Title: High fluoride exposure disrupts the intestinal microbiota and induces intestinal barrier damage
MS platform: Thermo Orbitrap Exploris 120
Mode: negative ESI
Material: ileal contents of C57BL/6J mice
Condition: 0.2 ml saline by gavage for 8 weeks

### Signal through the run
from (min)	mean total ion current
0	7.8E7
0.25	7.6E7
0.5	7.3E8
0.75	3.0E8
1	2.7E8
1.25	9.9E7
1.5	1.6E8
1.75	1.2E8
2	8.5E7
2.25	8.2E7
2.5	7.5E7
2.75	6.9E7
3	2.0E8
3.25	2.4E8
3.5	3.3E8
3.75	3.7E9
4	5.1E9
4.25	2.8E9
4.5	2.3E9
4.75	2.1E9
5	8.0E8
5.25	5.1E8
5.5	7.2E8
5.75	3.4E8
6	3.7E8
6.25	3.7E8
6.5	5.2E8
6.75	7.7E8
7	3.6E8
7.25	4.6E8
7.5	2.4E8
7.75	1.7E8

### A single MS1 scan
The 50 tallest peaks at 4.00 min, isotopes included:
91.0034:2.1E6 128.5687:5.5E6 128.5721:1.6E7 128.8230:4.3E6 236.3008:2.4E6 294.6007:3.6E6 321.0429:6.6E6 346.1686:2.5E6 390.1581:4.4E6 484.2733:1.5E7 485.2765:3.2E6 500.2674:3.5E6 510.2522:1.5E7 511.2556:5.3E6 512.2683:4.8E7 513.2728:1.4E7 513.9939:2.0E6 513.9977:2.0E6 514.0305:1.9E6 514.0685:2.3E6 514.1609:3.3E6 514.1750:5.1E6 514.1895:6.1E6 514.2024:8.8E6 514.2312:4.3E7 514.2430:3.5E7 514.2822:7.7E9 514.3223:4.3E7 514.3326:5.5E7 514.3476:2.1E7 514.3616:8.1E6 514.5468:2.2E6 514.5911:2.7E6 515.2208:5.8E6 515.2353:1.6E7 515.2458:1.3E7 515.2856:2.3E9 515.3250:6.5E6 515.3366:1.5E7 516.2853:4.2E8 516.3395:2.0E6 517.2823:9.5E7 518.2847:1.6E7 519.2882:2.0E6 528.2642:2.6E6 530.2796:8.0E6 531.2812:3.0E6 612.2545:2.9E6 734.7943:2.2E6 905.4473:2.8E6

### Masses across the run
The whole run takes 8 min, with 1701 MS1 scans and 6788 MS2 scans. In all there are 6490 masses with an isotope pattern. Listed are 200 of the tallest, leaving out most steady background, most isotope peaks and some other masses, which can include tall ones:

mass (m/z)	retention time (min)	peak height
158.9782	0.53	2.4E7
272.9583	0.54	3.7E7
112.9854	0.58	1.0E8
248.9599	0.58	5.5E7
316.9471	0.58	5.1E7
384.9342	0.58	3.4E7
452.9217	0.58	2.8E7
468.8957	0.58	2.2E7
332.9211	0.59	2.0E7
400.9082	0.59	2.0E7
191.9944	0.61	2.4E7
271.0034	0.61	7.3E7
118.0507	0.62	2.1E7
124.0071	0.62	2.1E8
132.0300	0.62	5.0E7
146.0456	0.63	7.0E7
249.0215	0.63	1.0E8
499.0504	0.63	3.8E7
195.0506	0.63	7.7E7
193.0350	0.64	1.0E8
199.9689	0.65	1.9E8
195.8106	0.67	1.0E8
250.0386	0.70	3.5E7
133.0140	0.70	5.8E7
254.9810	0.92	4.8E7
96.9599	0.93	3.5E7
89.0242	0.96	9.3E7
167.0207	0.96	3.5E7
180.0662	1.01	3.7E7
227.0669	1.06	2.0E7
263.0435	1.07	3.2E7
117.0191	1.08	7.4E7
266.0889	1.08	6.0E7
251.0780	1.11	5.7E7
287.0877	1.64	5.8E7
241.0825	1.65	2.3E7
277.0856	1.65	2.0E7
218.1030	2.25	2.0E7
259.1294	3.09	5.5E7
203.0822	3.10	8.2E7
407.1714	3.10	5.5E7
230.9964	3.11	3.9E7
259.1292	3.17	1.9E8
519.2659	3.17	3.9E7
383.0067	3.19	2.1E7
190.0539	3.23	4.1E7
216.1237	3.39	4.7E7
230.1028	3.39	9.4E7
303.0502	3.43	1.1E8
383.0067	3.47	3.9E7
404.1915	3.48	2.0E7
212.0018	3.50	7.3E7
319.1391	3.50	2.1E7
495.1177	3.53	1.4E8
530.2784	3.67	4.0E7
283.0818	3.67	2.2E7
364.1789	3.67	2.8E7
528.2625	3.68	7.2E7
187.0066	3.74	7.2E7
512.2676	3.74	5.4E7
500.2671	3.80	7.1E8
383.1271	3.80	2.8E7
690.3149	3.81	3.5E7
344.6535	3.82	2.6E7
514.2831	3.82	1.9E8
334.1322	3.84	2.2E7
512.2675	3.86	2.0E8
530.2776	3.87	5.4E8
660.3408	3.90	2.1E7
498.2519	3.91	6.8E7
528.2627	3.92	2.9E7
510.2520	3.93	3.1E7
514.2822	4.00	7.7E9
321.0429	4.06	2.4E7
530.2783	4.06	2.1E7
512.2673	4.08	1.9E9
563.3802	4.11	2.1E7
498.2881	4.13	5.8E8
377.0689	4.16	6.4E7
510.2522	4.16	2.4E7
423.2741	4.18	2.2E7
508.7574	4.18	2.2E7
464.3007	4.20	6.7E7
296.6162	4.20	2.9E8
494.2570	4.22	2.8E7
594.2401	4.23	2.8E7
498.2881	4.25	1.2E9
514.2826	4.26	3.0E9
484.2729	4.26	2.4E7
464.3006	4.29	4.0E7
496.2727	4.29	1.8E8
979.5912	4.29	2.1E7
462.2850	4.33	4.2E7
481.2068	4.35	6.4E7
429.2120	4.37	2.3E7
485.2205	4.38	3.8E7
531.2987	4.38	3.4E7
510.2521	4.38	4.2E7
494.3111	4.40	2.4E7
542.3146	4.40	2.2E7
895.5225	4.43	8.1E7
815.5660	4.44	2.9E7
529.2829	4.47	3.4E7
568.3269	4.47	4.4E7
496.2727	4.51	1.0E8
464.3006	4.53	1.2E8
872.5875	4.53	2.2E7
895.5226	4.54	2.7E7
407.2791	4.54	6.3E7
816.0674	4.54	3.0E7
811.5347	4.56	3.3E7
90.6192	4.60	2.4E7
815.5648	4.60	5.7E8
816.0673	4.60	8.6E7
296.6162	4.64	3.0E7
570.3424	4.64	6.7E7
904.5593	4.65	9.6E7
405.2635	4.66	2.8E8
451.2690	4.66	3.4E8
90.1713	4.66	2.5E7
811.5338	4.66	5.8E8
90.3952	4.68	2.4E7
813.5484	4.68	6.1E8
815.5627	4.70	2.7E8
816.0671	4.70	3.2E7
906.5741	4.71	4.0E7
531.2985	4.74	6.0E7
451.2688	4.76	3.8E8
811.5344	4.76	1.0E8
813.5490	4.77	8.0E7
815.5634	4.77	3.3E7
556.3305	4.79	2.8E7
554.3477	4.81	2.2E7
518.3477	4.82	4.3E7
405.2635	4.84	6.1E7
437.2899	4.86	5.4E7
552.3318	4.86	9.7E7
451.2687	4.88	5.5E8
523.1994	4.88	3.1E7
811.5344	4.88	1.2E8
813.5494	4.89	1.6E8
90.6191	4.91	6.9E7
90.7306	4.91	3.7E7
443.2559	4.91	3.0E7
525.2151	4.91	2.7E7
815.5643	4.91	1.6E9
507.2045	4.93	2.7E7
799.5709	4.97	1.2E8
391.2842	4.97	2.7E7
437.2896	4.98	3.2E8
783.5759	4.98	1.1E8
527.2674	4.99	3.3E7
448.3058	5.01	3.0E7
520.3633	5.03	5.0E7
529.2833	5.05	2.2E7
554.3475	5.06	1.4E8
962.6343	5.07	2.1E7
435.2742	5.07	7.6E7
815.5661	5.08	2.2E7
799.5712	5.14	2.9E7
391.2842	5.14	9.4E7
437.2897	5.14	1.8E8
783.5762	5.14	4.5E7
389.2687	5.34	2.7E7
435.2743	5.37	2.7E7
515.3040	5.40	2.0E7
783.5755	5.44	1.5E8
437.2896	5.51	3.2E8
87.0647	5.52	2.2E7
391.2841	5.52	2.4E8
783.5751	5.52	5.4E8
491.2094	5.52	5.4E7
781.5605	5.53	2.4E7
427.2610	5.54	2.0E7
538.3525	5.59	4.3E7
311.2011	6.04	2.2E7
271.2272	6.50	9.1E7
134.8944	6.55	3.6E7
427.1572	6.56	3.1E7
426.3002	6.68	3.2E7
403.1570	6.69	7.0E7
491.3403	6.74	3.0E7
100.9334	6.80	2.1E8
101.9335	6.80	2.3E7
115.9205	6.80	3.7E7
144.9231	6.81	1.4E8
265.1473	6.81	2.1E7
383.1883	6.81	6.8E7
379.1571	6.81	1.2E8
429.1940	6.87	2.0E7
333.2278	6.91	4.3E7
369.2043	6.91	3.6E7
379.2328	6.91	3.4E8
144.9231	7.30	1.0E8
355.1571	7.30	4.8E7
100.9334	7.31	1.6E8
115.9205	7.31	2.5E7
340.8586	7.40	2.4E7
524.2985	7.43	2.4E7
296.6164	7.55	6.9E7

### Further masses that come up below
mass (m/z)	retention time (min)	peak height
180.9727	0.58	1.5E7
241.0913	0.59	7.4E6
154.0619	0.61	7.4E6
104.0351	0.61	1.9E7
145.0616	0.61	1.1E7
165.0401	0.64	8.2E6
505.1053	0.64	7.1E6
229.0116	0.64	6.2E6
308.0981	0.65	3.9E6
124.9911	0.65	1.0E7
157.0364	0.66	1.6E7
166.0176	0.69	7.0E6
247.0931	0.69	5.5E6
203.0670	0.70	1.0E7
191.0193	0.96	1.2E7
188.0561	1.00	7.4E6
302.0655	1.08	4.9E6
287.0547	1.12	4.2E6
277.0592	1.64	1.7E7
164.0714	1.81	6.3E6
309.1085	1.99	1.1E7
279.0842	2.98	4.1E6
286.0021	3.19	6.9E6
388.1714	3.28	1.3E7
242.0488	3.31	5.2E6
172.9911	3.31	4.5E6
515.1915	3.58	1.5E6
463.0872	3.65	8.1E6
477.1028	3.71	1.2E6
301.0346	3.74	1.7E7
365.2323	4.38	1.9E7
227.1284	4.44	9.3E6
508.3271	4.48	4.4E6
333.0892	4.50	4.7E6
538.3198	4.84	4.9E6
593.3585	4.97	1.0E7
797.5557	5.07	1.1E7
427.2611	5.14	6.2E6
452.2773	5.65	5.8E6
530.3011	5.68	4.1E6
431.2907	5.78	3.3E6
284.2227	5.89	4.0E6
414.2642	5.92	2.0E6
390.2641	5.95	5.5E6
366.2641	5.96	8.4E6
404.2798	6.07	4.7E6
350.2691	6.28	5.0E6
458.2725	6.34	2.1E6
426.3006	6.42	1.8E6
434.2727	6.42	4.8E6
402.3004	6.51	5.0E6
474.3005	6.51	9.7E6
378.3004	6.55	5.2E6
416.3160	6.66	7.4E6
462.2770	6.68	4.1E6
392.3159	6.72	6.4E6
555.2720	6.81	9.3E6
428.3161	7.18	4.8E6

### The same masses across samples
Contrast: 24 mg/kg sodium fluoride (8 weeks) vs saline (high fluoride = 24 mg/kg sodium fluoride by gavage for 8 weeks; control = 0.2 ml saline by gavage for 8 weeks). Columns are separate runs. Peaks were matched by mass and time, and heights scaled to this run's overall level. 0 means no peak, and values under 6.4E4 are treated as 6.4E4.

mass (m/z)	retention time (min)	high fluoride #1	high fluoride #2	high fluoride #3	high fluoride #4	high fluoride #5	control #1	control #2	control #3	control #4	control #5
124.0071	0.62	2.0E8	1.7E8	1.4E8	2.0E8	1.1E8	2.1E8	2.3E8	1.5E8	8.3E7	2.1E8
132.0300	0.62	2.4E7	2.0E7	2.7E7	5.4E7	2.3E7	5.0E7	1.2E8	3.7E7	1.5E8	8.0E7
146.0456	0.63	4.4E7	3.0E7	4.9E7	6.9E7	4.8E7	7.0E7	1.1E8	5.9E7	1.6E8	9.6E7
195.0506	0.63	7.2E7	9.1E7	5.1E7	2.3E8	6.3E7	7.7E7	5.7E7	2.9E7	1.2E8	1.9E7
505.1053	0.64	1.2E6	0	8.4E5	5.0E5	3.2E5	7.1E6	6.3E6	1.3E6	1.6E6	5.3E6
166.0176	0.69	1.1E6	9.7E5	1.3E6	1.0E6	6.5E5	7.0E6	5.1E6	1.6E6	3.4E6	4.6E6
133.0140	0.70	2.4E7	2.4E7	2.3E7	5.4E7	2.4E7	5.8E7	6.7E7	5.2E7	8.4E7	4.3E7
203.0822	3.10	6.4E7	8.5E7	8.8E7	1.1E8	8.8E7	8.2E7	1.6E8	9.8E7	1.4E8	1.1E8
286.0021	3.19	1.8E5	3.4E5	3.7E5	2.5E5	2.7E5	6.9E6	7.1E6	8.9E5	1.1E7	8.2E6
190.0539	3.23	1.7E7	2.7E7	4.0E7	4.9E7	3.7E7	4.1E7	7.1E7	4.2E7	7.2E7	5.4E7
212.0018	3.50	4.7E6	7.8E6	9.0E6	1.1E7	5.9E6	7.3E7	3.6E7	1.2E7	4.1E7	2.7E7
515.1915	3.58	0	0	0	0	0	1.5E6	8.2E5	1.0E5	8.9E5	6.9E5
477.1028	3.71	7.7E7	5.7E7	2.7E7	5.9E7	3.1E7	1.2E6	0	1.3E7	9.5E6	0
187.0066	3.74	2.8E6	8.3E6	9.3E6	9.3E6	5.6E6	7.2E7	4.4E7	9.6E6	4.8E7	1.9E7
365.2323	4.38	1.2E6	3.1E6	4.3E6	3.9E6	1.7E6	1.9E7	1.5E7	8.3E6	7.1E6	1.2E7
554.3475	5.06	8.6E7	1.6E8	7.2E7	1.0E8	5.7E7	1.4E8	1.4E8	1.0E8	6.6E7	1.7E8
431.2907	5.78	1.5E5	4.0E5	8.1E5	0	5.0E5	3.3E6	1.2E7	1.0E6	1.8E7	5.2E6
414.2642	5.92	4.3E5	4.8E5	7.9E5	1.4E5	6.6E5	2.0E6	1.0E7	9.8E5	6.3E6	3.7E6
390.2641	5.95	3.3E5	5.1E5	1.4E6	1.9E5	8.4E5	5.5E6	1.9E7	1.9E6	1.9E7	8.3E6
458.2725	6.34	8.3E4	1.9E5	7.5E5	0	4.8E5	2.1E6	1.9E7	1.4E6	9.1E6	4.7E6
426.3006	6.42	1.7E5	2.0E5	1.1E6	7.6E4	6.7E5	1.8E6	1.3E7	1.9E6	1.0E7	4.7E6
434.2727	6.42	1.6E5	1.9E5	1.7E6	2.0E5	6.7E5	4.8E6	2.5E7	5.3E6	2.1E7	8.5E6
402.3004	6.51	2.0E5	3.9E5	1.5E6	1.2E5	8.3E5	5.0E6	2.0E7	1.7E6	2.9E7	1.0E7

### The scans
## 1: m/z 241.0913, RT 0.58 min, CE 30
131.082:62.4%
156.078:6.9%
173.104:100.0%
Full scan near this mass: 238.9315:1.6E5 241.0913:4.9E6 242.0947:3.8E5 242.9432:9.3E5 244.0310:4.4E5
Tentatively Arginine, NC(N)=NCCCC(N)C(=O)O (C6H14N4O2, [M-H+HCOONa]-). This ion alone may not settle the call.
Fragment ions:
- 173.104 C6H13N4O2-
- 156.078 C6H10N3O2-
- 131.082 C5H11N2O2-

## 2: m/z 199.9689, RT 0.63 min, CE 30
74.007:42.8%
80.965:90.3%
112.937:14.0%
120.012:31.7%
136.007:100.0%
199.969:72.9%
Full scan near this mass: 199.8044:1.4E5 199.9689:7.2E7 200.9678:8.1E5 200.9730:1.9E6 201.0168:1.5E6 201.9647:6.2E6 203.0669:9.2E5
Neutral formula C3H7NO5S2 ([M-H]-); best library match Cysteine-S-sulfate, SMILES S(CC(N)C(=O)O)S(=O)(=O)O.
Fragment ions:
- 199.969 C3H6NO5S2- (precursor)
- 136.007 C3H6NO3S-
- 120.012 C3H6NO2S-
- 112.937 HO3S2-
- 80.965 HO3S-
- 74.007 C2H4NS-

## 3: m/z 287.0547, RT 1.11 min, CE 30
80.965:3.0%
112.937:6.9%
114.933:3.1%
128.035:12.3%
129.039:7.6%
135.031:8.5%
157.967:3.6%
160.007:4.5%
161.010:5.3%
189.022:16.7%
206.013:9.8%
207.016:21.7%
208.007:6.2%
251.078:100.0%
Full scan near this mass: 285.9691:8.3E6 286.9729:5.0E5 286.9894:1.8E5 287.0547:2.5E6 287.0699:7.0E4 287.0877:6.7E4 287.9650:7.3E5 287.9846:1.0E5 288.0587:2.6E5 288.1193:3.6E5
[M+Cl]- of C10H12N4O4; a weak lead is Deoxyinosine, O=c1[nH]cnc2c1ncn2C1CC(O)C(CO)O1 or something close to it. This ion alone may not settle the call.
Fragment ions:
- 251.078 C10H11N4O4-
- 206.013 C9H5ClN3O-
- 135.031 C5H3N4O-
- 128.035 C5H6NO3-

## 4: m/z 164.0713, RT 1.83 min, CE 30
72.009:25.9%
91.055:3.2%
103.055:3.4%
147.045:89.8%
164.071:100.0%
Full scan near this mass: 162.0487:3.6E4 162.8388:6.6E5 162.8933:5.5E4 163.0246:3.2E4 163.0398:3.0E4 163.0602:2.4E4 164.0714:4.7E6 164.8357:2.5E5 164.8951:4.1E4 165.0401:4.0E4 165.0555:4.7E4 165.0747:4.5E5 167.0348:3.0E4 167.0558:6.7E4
[M-H]- of C9H11NO2: Phenylalanine, NC(Cc1ccccc1)C(=O)O, or an isomer much like it.
Fragment ions:
- 164.071 C9H10NO2- (precursor)
- 147.045 C9H7O2-
- 72.009 C2H2NO2-
Chance of each structure for C9H11NO2 [M-H]-:
- Phenylalanine, NC(Cc1ccccc1)C(=O)O (0.48)
- none of these (0.52)

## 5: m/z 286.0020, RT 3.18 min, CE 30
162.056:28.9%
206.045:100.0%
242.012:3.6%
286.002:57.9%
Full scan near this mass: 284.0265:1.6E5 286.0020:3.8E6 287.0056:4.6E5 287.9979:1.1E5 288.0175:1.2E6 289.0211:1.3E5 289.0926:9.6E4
C10H8NO7S-; most likely C10H9NO7S as [M-H]-. No structure assigned.
Fragment ions:
- 286.002 C10H8NO7S- (precursor)
- 206.045 C10H8NO4-
- 162.056 C9H8NO2-

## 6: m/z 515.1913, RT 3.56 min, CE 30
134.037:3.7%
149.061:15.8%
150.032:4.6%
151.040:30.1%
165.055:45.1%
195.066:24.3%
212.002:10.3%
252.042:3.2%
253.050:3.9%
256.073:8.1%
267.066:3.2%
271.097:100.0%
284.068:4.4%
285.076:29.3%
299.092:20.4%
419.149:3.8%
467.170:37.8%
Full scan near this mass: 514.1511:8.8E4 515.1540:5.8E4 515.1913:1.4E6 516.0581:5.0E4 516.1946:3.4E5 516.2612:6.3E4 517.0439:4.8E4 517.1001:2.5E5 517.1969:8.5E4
[M-H]- of C27H32O10; a weak lead is COc1cc(C(O)C(CO)Oc2ccc(C(O)C(CO)c3ccc(O)c(OC)c3)cc2OC)ccc1O or something close to it.
Fragment ions:
- 467.170 C26H27O8-
- 299.092 C17H15O5-
- 285.076 C16H13O5-
- 271.097 C16H15O4-
- 195.066 C10H11O4-
- 165.055 C9H9O3-
- 151.040 C8H7O3-
- 149.061 C9H9O2-
Chance of each structure for C27H32O10 [M-H]-:
- COc1cc(C(O)C(CO)Oc2ccc(C(O)C(CO)c3ccc(O)c(OC)c3)cc2OC)ccc1O (0.39)
- none of these (0.61)

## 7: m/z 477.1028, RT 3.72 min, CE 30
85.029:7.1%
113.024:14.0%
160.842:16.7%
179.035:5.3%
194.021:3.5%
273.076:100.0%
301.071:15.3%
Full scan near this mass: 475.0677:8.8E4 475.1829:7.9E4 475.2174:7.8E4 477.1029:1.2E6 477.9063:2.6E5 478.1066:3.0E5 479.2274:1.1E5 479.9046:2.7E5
C22H21O12-; most likely C22H22O12 as [M-H]-. No structure assigned.
Fragment ions:
- 301.071 C16H13O6-
- 273.076 C15H13O5-
- 179.035 C9H7O4-
- 113.024 C5H5O3-
- 85.029 C4H5O2-

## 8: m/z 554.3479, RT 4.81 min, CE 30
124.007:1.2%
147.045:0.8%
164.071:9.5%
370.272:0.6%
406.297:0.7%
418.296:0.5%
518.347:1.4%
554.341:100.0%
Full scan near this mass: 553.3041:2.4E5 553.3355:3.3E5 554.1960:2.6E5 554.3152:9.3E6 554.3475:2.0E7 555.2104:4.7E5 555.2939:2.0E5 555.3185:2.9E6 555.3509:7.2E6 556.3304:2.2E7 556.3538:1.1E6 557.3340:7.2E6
Level 3: C33H49NO6 | [M-H]- | Phe-gMCA or isomer | C12CC(O)CCC1(C)C1CCC3(C)C(C(C)CCC(=O)NC(Cc4ccccc4)C(=O)O)CCC3C1C(O)C2O.
Fragment ions:
- 418.296 C25H40NO4-
- 406.297 C24H40NO4-
- 164.071 C9H10NO2-
- 147.045 C9H7O2-

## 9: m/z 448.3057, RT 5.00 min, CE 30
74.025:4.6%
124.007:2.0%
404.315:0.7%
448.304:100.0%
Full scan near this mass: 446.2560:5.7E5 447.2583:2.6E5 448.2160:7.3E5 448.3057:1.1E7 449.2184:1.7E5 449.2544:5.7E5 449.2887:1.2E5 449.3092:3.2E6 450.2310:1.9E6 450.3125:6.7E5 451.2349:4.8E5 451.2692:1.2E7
[M-H]- of C26H43NO5; a weak lead is Glycoursodeoxycholic acid, CC(CCC(=O)NCC(=O)O)C1CCC2C3C(O)CC4CC(O)CCC4(C)C3CCC12C or something close to it. Class: Steroids and steroid derivatives.
Fragment ions:
- 448.304 C26H42NO5- (precursor)
- 404.315 C25H42NO3-
- 74.025 C2H4NO2-

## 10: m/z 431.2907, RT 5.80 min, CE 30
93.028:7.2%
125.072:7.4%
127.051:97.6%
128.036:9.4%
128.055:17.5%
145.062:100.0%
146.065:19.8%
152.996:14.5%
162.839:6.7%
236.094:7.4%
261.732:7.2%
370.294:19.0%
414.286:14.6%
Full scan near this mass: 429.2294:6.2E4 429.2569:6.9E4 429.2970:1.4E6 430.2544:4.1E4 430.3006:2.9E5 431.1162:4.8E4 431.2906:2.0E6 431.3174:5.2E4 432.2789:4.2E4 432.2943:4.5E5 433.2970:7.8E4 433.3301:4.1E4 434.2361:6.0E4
Tentatively the lipid FA 20:4 amide of glutamine (C25H40N2O4, [M-H]-).
Fragment ions:
- 145.062 C5H9N2O3-
- 128.036 C5H6NO3-
- 127.051 C5H7N2O2-
- 125.072 C6H9N2O-

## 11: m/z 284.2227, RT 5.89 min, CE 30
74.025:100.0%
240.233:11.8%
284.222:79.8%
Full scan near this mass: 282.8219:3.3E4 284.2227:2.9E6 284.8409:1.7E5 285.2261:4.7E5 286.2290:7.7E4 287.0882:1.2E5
[M-H]- of C16H31NO3: Gly-C14:0, CCCCCCCCCCCCCC(=O)NCC(=O)O, or an isomer much like it.
Fragment ions:
- 284.222 C16H30NO3- (precursor)
- 240.233 C15H30NO-
- 74.025 C2H4NO2-

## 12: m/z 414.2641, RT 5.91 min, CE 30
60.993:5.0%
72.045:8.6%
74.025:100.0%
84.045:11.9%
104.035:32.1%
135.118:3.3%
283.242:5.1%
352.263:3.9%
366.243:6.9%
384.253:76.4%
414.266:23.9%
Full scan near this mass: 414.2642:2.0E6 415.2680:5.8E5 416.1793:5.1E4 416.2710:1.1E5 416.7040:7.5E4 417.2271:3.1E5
Probably FA 22:6 amide of serine, C25H37NO4, as [M-H]-.
Fragment ions:
- 414.266 C25H36NO4- (precursor)
- 384.253 C24H34NO3-
- 366.243 C24H32NO2-
- 283.242 C21H31-
- 104.035 C3H6NO3-
- 84.045 C4H6NO-
- 74.025 C2H4NO2-
- 72.045 C3H6NO-
- 60.993 CHO3-

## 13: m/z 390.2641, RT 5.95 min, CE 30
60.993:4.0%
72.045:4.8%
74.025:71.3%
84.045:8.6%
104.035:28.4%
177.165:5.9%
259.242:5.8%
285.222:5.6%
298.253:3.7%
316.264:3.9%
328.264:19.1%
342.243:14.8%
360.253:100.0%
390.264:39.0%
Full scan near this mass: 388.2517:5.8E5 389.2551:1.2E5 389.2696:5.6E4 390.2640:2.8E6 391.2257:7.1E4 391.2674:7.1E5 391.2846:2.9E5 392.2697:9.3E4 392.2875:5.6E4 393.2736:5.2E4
Tentatively the lipid FA 20:4 amide of serine (C23H37NO4, [M-H]-).
Fragment ions:
- 390.264 C23H36NO4- (precursor)
- 360.253 C22H34NO3-
- 342.243 C22H32NO2-
- 328.264 C22H34NO-
- 285.222 C20H29O-
- 259.242 C19H31-
- 177.165 C13H21-
- 104.035 C3H6NO3-
- 84.045 C4H6NO-
- 74.025 C2H4NO2-
- 72.045 C3H6NO-

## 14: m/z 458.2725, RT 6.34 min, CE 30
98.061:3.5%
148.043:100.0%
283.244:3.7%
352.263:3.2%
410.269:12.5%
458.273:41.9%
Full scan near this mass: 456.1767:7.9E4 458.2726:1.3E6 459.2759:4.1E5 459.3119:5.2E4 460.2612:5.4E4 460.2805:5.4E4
C27H40NO3S-; most likely C27H41NO3S as [M-H]-. No structure assigned.
Fragment ions:
- 458.273 C27H40NO3S- (precursor)
- 410.269 C26H36NO3-
- 148.043 C5H10NO2S-

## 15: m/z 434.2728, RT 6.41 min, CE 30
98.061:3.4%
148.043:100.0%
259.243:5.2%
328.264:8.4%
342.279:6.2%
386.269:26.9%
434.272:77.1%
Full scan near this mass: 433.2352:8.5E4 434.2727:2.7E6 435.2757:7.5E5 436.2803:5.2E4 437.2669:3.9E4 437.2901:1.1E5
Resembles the [M-H]- spectrum of Met-CDCA (CSCCC(NC(=O)CCC(C)C1CCC2C3C(O)CC4CC(O)CCC4(C)C3CCC12C)C(=O)O, m/z 522.3259); the precursor differs by -C4H8O2. Likely C25H41NO3S, observed as [M-H]-. The link is tentative.
Fragment ions:
- 434.272 C25H40NO3S- (precursor)
- 386.269 C24H36NO3-
- 342.279 C23H36NO-
- 328.264 C22H34NO-
- 148.043 C5H10NO2S-

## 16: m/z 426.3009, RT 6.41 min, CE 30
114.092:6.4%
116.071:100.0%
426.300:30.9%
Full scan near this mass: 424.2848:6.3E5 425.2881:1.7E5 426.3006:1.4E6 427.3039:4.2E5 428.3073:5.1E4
Lipid FA 22:6 amide of valine (C27H41NO3, [M-H]-); chains and positions are not fixed.
Fragment ions:
- 426.300 C27H40NO3- (precursor)
- 116.071 C5H10NO2-
- 114.092 C6H12NO-

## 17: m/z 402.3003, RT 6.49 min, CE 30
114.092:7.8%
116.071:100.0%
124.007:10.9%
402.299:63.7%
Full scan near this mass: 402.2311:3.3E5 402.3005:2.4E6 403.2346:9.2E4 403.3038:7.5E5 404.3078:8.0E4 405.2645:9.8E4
C25H40NO3-; most likely C25H41NO3 as [M-H]-. No structure assigned.
Fragment ions:
- 402.299 C25H40NO3- (precursor)
- 116.071 C5H10NO2-
- 114.092 C6H12NO-

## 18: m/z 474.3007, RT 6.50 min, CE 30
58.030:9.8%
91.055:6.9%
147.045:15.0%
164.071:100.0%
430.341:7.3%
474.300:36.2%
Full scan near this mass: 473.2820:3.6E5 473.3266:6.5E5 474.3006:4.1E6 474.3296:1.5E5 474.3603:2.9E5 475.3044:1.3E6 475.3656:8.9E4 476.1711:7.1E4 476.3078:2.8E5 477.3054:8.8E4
Probably FA 22:6 amide of phenylalanine, C31H41NO3, as [M-H]-.
Fragment ions:
- 474.300 C31H40NO3- (precursor)
- 164.071 C9H10NO2-
- 147.045 C9H7O2-
- 91.055 C7H7-
- 58.030 C2H4NO-

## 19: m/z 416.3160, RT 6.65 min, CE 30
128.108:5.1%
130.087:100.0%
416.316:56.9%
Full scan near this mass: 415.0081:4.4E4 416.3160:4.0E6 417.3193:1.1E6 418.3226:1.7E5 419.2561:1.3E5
Tentatively the lipid FA 20:4 amide of norleucine (C26H43NO3, [M-H]-).
Fragment ions:
- 416.316 C26H42NO3- (precursor)
- 130.087 C6H12NO2-
- 128.108 C7H14NO-

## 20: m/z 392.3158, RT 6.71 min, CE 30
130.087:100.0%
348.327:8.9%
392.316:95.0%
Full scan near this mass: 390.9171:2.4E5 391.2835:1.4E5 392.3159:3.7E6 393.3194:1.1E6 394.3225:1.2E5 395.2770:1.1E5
Probably FA 18:2 amide of leucine, C24H43NO3, as [M-H]-.
Fragment ions:
- 392.316 C24H42NO3- (precursor)
- 348.327 C23H42NO-
- 130.087 C6H12NO2-

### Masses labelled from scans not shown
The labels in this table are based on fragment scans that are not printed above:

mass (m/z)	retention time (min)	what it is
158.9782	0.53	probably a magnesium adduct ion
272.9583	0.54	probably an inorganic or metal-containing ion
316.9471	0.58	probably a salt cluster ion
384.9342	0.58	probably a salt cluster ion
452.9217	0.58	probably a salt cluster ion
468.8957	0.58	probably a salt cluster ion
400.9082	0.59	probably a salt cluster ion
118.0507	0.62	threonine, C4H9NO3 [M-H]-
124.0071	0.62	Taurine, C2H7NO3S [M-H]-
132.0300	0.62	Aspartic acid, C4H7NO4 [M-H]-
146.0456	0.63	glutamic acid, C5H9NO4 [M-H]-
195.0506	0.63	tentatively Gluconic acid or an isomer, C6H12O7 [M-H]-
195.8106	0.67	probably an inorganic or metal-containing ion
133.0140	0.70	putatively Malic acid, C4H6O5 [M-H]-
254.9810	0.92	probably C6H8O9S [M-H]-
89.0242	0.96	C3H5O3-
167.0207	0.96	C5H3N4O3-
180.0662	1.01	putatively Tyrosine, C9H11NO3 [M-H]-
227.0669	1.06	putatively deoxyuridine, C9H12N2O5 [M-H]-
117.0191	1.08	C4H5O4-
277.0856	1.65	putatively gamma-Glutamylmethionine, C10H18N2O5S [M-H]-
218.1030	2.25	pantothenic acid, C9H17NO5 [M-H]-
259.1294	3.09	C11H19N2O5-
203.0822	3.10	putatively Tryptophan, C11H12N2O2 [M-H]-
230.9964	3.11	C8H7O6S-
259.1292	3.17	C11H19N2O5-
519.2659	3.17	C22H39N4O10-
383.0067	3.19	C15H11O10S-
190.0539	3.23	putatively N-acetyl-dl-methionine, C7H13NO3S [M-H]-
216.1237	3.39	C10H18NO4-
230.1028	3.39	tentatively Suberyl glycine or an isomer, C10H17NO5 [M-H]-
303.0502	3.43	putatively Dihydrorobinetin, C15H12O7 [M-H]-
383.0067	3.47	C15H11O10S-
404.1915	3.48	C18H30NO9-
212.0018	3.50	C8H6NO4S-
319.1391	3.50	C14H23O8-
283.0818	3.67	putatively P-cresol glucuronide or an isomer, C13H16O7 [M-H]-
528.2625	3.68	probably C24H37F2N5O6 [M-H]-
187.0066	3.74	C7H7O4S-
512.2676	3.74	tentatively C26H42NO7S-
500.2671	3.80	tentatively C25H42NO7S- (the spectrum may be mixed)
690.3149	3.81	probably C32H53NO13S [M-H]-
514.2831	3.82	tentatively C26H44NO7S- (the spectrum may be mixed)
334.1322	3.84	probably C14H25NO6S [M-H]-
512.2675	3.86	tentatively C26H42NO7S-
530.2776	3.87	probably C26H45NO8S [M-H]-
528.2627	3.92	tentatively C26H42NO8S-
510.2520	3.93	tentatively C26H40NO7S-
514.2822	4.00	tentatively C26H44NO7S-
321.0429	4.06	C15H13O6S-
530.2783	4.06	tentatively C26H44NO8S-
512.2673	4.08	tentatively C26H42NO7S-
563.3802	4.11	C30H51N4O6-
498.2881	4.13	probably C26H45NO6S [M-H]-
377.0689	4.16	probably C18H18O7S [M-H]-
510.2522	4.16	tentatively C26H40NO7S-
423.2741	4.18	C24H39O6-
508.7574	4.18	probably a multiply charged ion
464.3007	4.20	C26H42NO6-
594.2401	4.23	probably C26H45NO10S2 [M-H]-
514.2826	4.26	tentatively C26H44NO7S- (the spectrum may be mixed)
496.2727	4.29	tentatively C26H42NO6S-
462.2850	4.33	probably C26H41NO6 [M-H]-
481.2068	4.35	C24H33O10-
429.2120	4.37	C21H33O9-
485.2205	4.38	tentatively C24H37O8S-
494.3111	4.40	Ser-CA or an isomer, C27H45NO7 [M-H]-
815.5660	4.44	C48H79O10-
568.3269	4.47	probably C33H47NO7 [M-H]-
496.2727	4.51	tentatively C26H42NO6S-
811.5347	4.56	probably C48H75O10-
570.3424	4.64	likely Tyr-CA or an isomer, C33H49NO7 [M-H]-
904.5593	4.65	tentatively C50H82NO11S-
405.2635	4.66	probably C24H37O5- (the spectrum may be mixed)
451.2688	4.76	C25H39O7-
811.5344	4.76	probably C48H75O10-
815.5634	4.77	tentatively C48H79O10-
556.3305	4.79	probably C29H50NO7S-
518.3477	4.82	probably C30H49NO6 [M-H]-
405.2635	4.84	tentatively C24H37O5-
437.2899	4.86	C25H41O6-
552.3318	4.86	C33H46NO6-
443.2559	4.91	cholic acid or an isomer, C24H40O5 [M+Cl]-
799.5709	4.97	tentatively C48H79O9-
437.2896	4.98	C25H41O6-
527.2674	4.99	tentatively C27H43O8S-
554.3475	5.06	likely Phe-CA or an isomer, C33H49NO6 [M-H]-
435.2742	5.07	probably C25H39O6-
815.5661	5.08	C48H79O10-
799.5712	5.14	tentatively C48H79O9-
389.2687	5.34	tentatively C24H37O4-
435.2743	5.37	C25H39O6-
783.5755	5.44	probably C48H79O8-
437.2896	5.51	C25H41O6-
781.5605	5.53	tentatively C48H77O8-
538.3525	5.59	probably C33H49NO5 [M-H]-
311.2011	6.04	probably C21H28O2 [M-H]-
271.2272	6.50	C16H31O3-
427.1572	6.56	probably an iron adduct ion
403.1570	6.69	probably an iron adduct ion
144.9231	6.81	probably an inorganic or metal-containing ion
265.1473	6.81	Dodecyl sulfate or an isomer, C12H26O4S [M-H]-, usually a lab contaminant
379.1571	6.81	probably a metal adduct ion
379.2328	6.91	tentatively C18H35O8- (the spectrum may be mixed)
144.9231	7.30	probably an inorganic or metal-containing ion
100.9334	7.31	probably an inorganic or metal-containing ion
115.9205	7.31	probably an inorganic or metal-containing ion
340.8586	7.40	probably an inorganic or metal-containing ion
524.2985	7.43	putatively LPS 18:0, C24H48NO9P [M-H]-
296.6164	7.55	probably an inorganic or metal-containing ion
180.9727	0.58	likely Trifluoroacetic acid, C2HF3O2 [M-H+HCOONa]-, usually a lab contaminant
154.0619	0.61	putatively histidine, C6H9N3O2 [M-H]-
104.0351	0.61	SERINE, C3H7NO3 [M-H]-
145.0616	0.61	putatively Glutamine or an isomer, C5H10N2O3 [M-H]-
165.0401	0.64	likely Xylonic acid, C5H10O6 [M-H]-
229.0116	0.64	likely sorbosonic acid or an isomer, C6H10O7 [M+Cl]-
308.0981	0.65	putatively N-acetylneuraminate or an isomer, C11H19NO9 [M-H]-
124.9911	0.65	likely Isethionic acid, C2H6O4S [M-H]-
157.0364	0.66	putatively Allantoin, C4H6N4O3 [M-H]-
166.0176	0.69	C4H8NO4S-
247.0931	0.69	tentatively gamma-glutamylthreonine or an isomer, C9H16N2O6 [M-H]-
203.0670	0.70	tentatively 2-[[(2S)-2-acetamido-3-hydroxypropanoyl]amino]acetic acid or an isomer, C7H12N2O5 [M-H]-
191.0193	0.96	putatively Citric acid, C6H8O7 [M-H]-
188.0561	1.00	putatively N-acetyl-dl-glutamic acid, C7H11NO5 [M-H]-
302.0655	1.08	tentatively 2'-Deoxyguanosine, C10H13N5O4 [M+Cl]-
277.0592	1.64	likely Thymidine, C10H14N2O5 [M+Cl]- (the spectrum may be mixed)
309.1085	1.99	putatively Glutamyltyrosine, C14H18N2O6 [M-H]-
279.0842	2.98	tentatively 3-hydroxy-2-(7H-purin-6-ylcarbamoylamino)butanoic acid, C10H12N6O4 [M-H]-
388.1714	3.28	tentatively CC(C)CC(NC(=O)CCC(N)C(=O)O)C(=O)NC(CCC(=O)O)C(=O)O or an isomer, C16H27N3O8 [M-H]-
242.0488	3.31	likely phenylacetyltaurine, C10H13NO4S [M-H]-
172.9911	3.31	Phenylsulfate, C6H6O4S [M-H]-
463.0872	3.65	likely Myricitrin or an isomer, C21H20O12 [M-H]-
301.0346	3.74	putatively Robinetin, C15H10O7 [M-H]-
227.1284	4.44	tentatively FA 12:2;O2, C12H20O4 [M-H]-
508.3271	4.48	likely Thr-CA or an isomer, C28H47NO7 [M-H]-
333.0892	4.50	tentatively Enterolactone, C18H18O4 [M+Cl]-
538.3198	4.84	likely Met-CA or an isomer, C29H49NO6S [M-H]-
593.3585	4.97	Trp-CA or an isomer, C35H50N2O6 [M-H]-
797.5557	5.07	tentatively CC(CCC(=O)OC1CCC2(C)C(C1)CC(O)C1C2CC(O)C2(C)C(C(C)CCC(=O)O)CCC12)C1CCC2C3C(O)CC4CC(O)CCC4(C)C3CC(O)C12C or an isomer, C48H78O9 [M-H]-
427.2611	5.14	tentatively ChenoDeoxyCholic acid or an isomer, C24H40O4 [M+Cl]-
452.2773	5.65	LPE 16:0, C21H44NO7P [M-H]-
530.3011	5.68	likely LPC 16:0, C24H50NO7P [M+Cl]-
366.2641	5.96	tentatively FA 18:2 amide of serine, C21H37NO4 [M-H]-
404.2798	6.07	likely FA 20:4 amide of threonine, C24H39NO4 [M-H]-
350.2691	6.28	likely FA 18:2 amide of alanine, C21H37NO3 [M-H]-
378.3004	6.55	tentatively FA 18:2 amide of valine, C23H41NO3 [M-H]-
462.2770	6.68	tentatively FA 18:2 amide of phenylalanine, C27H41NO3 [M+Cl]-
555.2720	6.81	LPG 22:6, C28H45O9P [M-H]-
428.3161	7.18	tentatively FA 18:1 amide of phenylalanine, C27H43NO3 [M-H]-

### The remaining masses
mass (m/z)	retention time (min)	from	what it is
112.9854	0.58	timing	probably [M-H]- of the molecule that gives 180.9727 (likely Trifluoroacetic acid), usually a lab contaminant
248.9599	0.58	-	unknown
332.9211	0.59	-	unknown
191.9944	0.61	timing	probably [M-H+HCOONa]- of the molecule that gives 124.0071 (Taurine)
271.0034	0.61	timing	probably [2M+Na-2H]- of the molecule that gives 124.0071 (Taurine)
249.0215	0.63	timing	probably [2M-H]- of the molecule that gives 124.0071 (Taurine)
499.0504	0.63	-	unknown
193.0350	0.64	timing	probably [M-H]- of the molecule that gives 229.0116 (likely sorbosonic acid or an isomer)
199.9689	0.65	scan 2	putatively Cysteine-S-sulfate, C3H7NO5S2 [M-H]-
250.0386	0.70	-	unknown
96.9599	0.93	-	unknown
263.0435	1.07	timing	probably [M+Cl]- of the molecule that gives 227.0669 (putatively deoxyuridine)
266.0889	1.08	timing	probably [M-H]- of the molecule that gives 302.0655 (tentatively 2'-Deoxyguanosine)
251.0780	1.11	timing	probably [M-H]- of the molecule that gives 287.0547 (tentatively Deoxyinosine or an isomer)
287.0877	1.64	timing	probably [M+HCOO]- of the molecule that gives 277.0592 (likely Thymidine)
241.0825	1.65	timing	probably [M-H]- of the molecule that gives 277.0592 (likely Thymidine)
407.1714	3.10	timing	probably [2M-H]- of the molecule that gives 203.0822 (putatively Tryptophan)
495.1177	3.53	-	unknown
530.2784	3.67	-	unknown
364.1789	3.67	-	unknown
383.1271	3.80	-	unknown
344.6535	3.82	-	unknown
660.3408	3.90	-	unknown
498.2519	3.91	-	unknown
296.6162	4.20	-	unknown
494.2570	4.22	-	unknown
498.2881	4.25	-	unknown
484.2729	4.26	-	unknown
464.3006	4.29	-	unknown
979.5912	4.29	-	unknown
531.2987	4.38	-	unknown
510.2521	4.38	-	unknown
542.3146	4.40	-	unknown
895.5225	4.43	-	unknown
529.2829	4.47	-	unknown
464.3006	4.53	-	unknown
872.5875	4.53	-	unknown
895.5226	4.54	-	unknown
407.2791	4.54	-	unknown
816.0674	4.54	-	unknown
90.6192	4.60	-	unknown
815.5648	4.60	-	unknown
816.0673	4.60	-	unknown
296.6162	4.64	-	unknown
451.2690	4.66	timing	probably [M+HCOO]- of the molecule that gives 405.2635 (C24H38O5)
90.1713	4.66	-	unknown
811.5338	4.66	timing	probably [2M-H]- of the molecule that gives 405.2635 (C24H38O5)
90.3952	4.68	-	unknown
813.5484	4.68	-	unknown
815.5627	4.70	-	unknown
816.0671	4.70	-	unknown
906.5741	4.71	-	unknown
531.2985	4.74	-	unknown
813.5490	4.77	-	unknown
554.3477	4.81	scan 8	tentatively Phe-gMCA or an isomer, C33H49NO6 [M-H]-
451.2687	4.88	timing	probably [M+HCOO]- of the molecule that gives 405.2635 (tentatively C24H38O5)
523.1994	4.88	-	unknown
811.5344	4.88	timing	probably [2M-H]- of the molecule that gives 405.2635 (tentatively C24H38O5)
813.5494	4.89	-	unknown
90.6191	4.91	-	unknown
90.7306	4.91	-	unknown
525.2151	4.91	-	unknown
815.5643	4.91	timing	probably [2M-H]- of the molecule that gives 443.2559 (cholic acid or an isomer)
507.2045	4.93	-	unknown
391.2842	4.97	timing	probably [M-H]- of the molecule that gives 437.2896 (C24H40O4)
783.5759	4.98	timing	probably [2M-H]- of the molecule that gives 437.2896 (C24H40O4)
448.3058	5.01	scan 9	tentatively Glycoursodeoxycholic acid or an isomer, C26H43NO5 [M-H]-
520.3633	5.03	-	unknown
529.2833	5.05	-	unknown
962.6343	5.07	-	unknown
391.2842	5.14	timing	probably [M-H]- of the molecule that gives 427.2611 (tentatively ChenoDeoxyCholic acid or an isomer)
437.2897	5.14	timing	probably [M+HCOO]- of the molecule that gives 427.2611 (tentatively ChenoDeoxyCholic acid or an isomer)
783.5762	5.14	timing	probably [2M-H]- of the molecule that gives 427.2611 (tentatively ChenoDeoxyCholic acid or an isomer)
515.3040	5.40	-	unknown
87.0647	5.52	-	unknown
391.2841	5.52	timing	probably [M-H]- of the molecule that gives 437.2896 (C24H40O4)
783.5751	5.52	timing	probably [2M-H]- of the molecule that gives 437.2896 (C24H40O4)
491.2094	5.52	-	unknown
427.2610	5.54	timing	probably [M+Cl]- of the molecule that gives 437.2896 (C24H40O4)
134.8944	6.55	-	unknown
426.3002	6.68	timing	probably [M-H]- of the molecule that gives 462.2770 (tentatively FA 18:2 amide of phenylalanine)
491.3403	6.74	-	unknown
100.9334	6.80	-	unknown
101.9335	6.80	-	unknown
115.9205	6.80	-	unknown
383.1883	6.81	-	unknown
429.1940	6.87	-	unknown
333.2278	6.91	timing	probably [M-H]- of the molecule that gives 379.2328 (tentatively C17H34O6)
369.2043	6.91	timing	probably [M+Cl]- of the molecule that gives 379.2328 (tentatively C17H34O6)
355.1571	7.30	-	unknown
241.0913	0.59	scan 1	tentatively Arginine, C6H14N4O2 [M-H+HCOONa]-
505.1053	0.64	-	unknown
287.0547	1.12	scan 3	tentatively Deoxyinosine or an isomer, C10H12N4O4 [M+Cl]-
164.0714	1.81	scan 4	Phenylalanine or an isomer, C9H11NO2 [M-H]-
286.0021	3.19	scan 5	probably C10H9NO7S [M-H]-
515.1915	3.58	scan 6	tentatively COc1cc(C(O)C(CO)Oc2ccc(C(O)C(CO)c3ccc(O)c(OC)c3)cc2OC)ccc1O or an isomer, C27H32O10 [M-H]-
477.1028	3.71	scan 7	probably C22H22O12 [M-H]-
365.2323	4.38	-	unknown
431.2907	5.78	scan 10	tentatively FA 20:4 amide of glutamine, C25H40N2O4 [M-H]-
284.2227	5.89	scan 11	Gly-C14:0 or an isomer, C16H31NO3 [M-H]-
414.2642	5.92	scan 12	likely FA 22:6 amide of serine, C25H37NO4 [M-H]-
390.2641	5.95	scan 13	tentatively FA 20:4 amide of serine, C23H37NO4 [M-H]-
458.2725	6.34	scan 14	probably C27H41NO3S [M-H]-
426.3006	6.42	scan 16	FA 22:6 amide of valine, C27H41NO3 [M-H]-
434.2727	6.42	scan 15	probably C25H41NO3S [M-H]-
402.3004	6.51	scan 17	probably C25H41NO3 [M-H]-
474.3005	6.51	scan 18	likely FA 22:6 amide of phenylalanine, C31H41NO3 [M-H]-
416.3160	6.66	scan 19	tentatively FA 20:4 amide of norleucine, C26H43NO3 [M-H]-
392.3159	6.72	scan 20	likely FA 18:2 amide of leucine, C24H43NO3 [M-H]-

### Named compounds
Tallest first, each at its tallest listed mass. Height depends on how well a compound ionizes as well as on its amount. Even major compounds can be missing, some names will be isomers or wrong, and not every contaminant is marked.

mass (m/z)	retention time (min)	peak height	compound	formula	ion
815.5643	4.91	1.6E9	cholic acid or an isomer	C24H40O5	probably [2M-H]-
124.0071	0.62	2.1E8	Taurine	C2H7NO3S	[M-H]-
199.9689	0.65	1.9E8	putatively Cysteine-S-sulfate	C3H7NO5S2	[M-H]-
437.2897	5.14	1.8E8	tentatively ChenoDeoxyCholic acid or an isomer	C24H40O4	probably [M+HCOO]-
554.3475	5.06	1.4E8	likely Phe-CA or an isomer	C33H49NO6	[M-H]-
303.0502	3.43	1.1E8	putatively Dihydrorobinetin	C15H12O7	[M-H]-
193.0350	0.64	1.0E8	likely sorbosonic acid or an isomer	C6H10O7	probably [M-H]-
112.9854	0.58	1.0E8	likely Trifluoroacetic acid, usually a lab contaminant	C2HF3O2	probably [M-H]-
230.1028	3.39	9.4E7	tentatively Suberyl glycine or an isomer	C10H17NO5	[M-H]-
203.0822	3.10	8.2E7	putatively Tryptophan	C11H12N2O2	[M-H]-
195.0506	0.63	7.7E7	tentatively Gluconic acid or an isomer	C6H12O7	[M-H]-
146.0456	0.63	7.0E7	glutamic acid	C5H9NO4	[M-H]-
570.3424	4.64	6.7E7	likely Tyr-CA or an isomer	C33H49NO7	[M-H]-
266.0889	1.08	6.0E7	tentatively 2'-Deoxyguanosine	C10H13N5O4	probably [M-H]-
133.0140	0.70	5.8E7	putatively Malic acid	C4H6O5	[M-H]-
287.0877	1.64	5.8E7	likely Thymidine (the spectrum may be mixed)	C10H14N2O5	probably [M+HCOO]-
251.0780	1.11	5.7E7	tentatively Deoxyinosine or an isomer	C10H12N4O4	probably [M-H]-
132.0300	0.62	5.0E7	Aspartic acid	C4H7NO4	[M-H]-
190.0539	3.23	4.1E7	putatively N-acetyl-dl-methionine	C7H13NO3S	[M-H]-
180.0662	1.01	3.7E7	putatively Tyrosine	C9H11NO3	[M-H]-
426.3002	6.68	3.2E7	tentatively FA 18:2 amide of phenylalanine	C27H41NO3	probably [M-H]-
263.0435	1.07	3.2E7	putatively deoxyuridine	C9H12N2O5	probably [M+Cl]-
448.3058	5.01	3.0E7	tentatively Glycoursodeoxycholic acid or an isomer	C26H43NO5	[M-H]-
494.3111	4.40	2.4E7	Ser-CA or an isomer	C27H45NO7	[M-H]-
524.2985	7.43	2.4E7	putatively LPS 18:0	C24H48NO9P	[M-H]-
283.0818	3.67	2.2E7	putatively P-cresol glucuronide or an isomer	C13H16O7	[M-H]-
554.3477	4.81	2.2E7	tentatively Phe-gMCA or an isomer	C33H49NO6	[M-H]-
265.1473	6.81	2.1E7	Dodecyl sulfate or an isomer, usually a lab contaminant	C12H26O4S	[M-H]-
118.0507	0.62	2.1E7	threonine	C4H9NO3	[M-H]-
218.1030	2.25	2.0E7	pantothenic acid	C9H17NO5	[M-H]-
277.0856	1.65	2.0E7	putatively gamma-Glutamylmethionine	C10H18N2O5S	[M-H]-
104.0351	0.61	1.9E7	SERINE	C3H7NO3	[M-H]-
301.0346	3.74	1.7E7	putatively Robinetin	C15H10O7	[M-H]-
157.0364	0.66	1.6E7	putatively Allantoin	C4H6N4O3	[M-H]-
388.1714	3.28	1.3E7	tentatively CC(C)CC(NC(=O)CCC(N)C(=O)O)C(=O)NC(CCC(=O)O)C(=O)O or an isomer	C16H27N3O8	[M-H]-
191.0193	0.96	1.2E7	putatively Citric acid	C6H8O7	[M-H]-
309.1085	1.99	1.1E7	putatively Glutamyltyrosine	C14H18N2O6	[M-H]-
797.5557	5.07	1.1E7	tentatively CC(CCC(=O)OC1CCC2(C)C(C1)CC(O)C1C2CC(O)C2(C)C(C(C)CCC(=O)O)CCC12)C1CCC2C3C(O)CC4CC(O)CCC4(C)C3CC(O)C12C or an isomer	C48H78O9	[M-H]-
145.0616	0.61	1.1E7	putatively Glutamine or an isomer	C5H10N2O3	[M-H]-
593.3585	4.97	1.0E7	Trp-CA or an isomer	C35H50N2O6	[M-H]-
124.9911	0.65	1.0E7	likely Isethionic acid	C2H6O4S	[M-H]-
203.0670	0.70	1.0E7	tentatively 2-[[(2S)-2-acetamido-3-hydroxypropanoyl]amino]acetic acid or an isomer	C7H12N2O5	[M-H]-
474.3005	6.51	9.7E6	likely FA 22:6 amide of phenylalanine	C31H41NO3	[M-H]-
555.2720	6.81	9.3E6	LPG 22:6	C28H45O9P	[M-H]-
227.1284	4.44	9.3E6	tentatively FA 12:2;O2	C12H20O4	[M-H]-
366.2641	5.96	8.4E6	tentatively FA 18:2 amide of serine	C21H37NO4	[M-H]-
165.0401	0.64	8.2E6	likely Xylonic acid	C5H10O6	[M-H]-
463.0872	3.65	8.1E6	likely Myricitrin or an isomer	C21H20O12	[M-H]-
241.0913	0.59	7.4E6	tentatively Arginine	C6H14N4O2	[M-H+HCOONa]-
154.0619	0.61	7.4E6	putatively histidine	C6H9N3O2	[M-H]-
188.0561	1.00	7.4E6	putatively N-acetyl-dl-glutamic acid	C7H11NO5	[M-H]-
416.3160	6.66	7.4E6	tentatively FA 20:4 amide of norleucine	C26H43NO3	[M-H]-
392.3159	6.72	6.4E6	likely FA 18:2 amide of leucine	C24H43NO3	[M-H]-
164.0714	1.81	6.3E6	Phenylalanine or an isomer	C9H11NO2	[M-H]-
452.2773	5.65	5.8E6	LPE 16:0	C21H44NO7P	[M-H]-
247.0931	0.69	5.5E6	tentatively gamma-glutamylthreonine or an isomer	C9H16N2O6	[M-H]-
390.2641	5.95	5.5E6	tentatively FA 20:4 amide of serine	C23H37NO4	[M-H]-
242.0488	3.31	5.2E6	likely phenylacetyltaurine	C10H13NO4S	[M-H]-
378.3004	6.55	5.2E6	tentatively FA 18:2 amide of valine	C23H41NO3	[M-H]-
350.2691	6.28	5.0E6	likely FA 18:2 amide of alanine	C21H37NO3	[M-H]-
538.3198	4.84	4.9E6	likely Met-CA or an isomer	C29H49NO6S	[M-H]-
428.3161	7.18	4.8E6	tentatively FA 18:1 amide of phenylalanine	C27H43NO3	[M-H]-
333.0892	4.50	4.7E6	tentatively Enterolactone	C18H18O4	[M+Cl]-
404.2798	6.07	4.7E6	likely FA 20:4 amide of threonine	C24H39NO4	[M-H]-
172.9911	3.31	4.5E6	Phenylsulfate	C6H6O4S	[M-H]-
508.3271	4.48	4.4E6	likely Thr-CA or an isomer	C28H47NO7	[M-H]-
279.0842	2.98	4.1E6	tentatively 3-hydroxy-2-(7H-purin-6-ylcarbamoylamino)butanoic acid	C10H12N6O4	[M-H]-
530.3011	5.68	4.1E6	likely LPC 16:0	C24H50NO7P	[M+Cl]-
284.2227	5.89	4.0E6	Gly-C14:0 or an isomer	C16H31NO3	[M-H]-
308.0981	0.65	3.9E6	putatively N-acetylneuraminate or an isomer	C11H19NO9	[M-H]-

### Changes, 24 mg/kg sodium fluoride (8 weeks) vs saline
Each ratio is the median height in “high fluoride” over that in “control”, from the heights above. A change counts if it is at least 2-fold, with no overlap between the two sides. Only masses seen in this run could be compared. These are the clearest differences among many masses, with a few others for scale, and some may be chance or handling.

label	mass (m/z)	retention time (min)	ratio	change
probably C22H22O12 [M-H]-	477.1028	3.71	48	up in high fluoride
tentatively Gluconic acid or an isomer, C6H12O7 [M-H]-	195.0506	0.63	1.3	no clear difference
Taurine, C2H7NO3S [M-H]-	124.0071	0.62	0.81	no clear difference
putatively Tryptophan, C11H12N2O2 [M-H]-	203.0822	3.10	0.8	no clear difference
putatively N-acetyl-dl-methionine, C7H13NO3S [M-H]-	190.0539	3.23	0.69	no clear difference
likely Phe-CA or an isomer, C33H49NO6 [M-H]-	554.3475	5.06	0.61	no clear difference
glutamic acid, C5H9NO4 [M-H]-	146.0456	0.63	0.5	no clear difference
putatively Malic acid, C4H6O5 [M-H]-	133.0140	0.70	0.41	no clear difference
Aspartic acid, C4H7NO4 [M-H]-	132.0300	0.62	0.3	no clear difference
unknown	365.2323	4.38	0.26	down in high fluoride
C4H8NO4S-	166.0176	0.69	0.22	down in high fluoride
C8H6NO4S-	212.0018	3.50	0.22	down in high fluoride
C7H7O4S-	187.0066	3.74	0.19	down in high fluoride
likely FA 22:6 amide of serine, C25H37NO4 [M-H]-	414.2642	5.92	0.13	down in high fluoride
unknown	505.1053	0.64	0.094	down in high fluoride
tentatively COc1cc(C(O)C(CO)Oc2ccc(C(O)C(CO)c3ccc(O)c(OC)c3)cc2OC)ccc1O or an isomer, C27H32O10 [M-H]-	515.1915	3.58	under 0.078	down in high fluoride, where it was not detected
tentatively FA 20:4 amide of glutamine, C25H40N2O4 [M-H]-	431.2907	5.78	0.077	down in high fluoride
tentatively FA 20:4 amide of serine, C23H37NO4 [M-H]-	390.2641	5.95	0.061	down in high fluoride
FA 22:6 amide of valine, C27H41NO3 [M-H]-	426.3006	6.42	0.043	down in high fluoride
probably C27H41NO3S [M-H]-	458.2725	6.34	0.04	down in high fluoride
probably C25H41NO3 [M-H]-	402.3004	6.51	0.039	down in high fluoride
probably C10H9NO7S [M-H]-	286.0021	3.19	0.038	down in high fluoride
probably C25H41NO3S [M-H]-	434.2727	6.42	0.024	down in high fluoride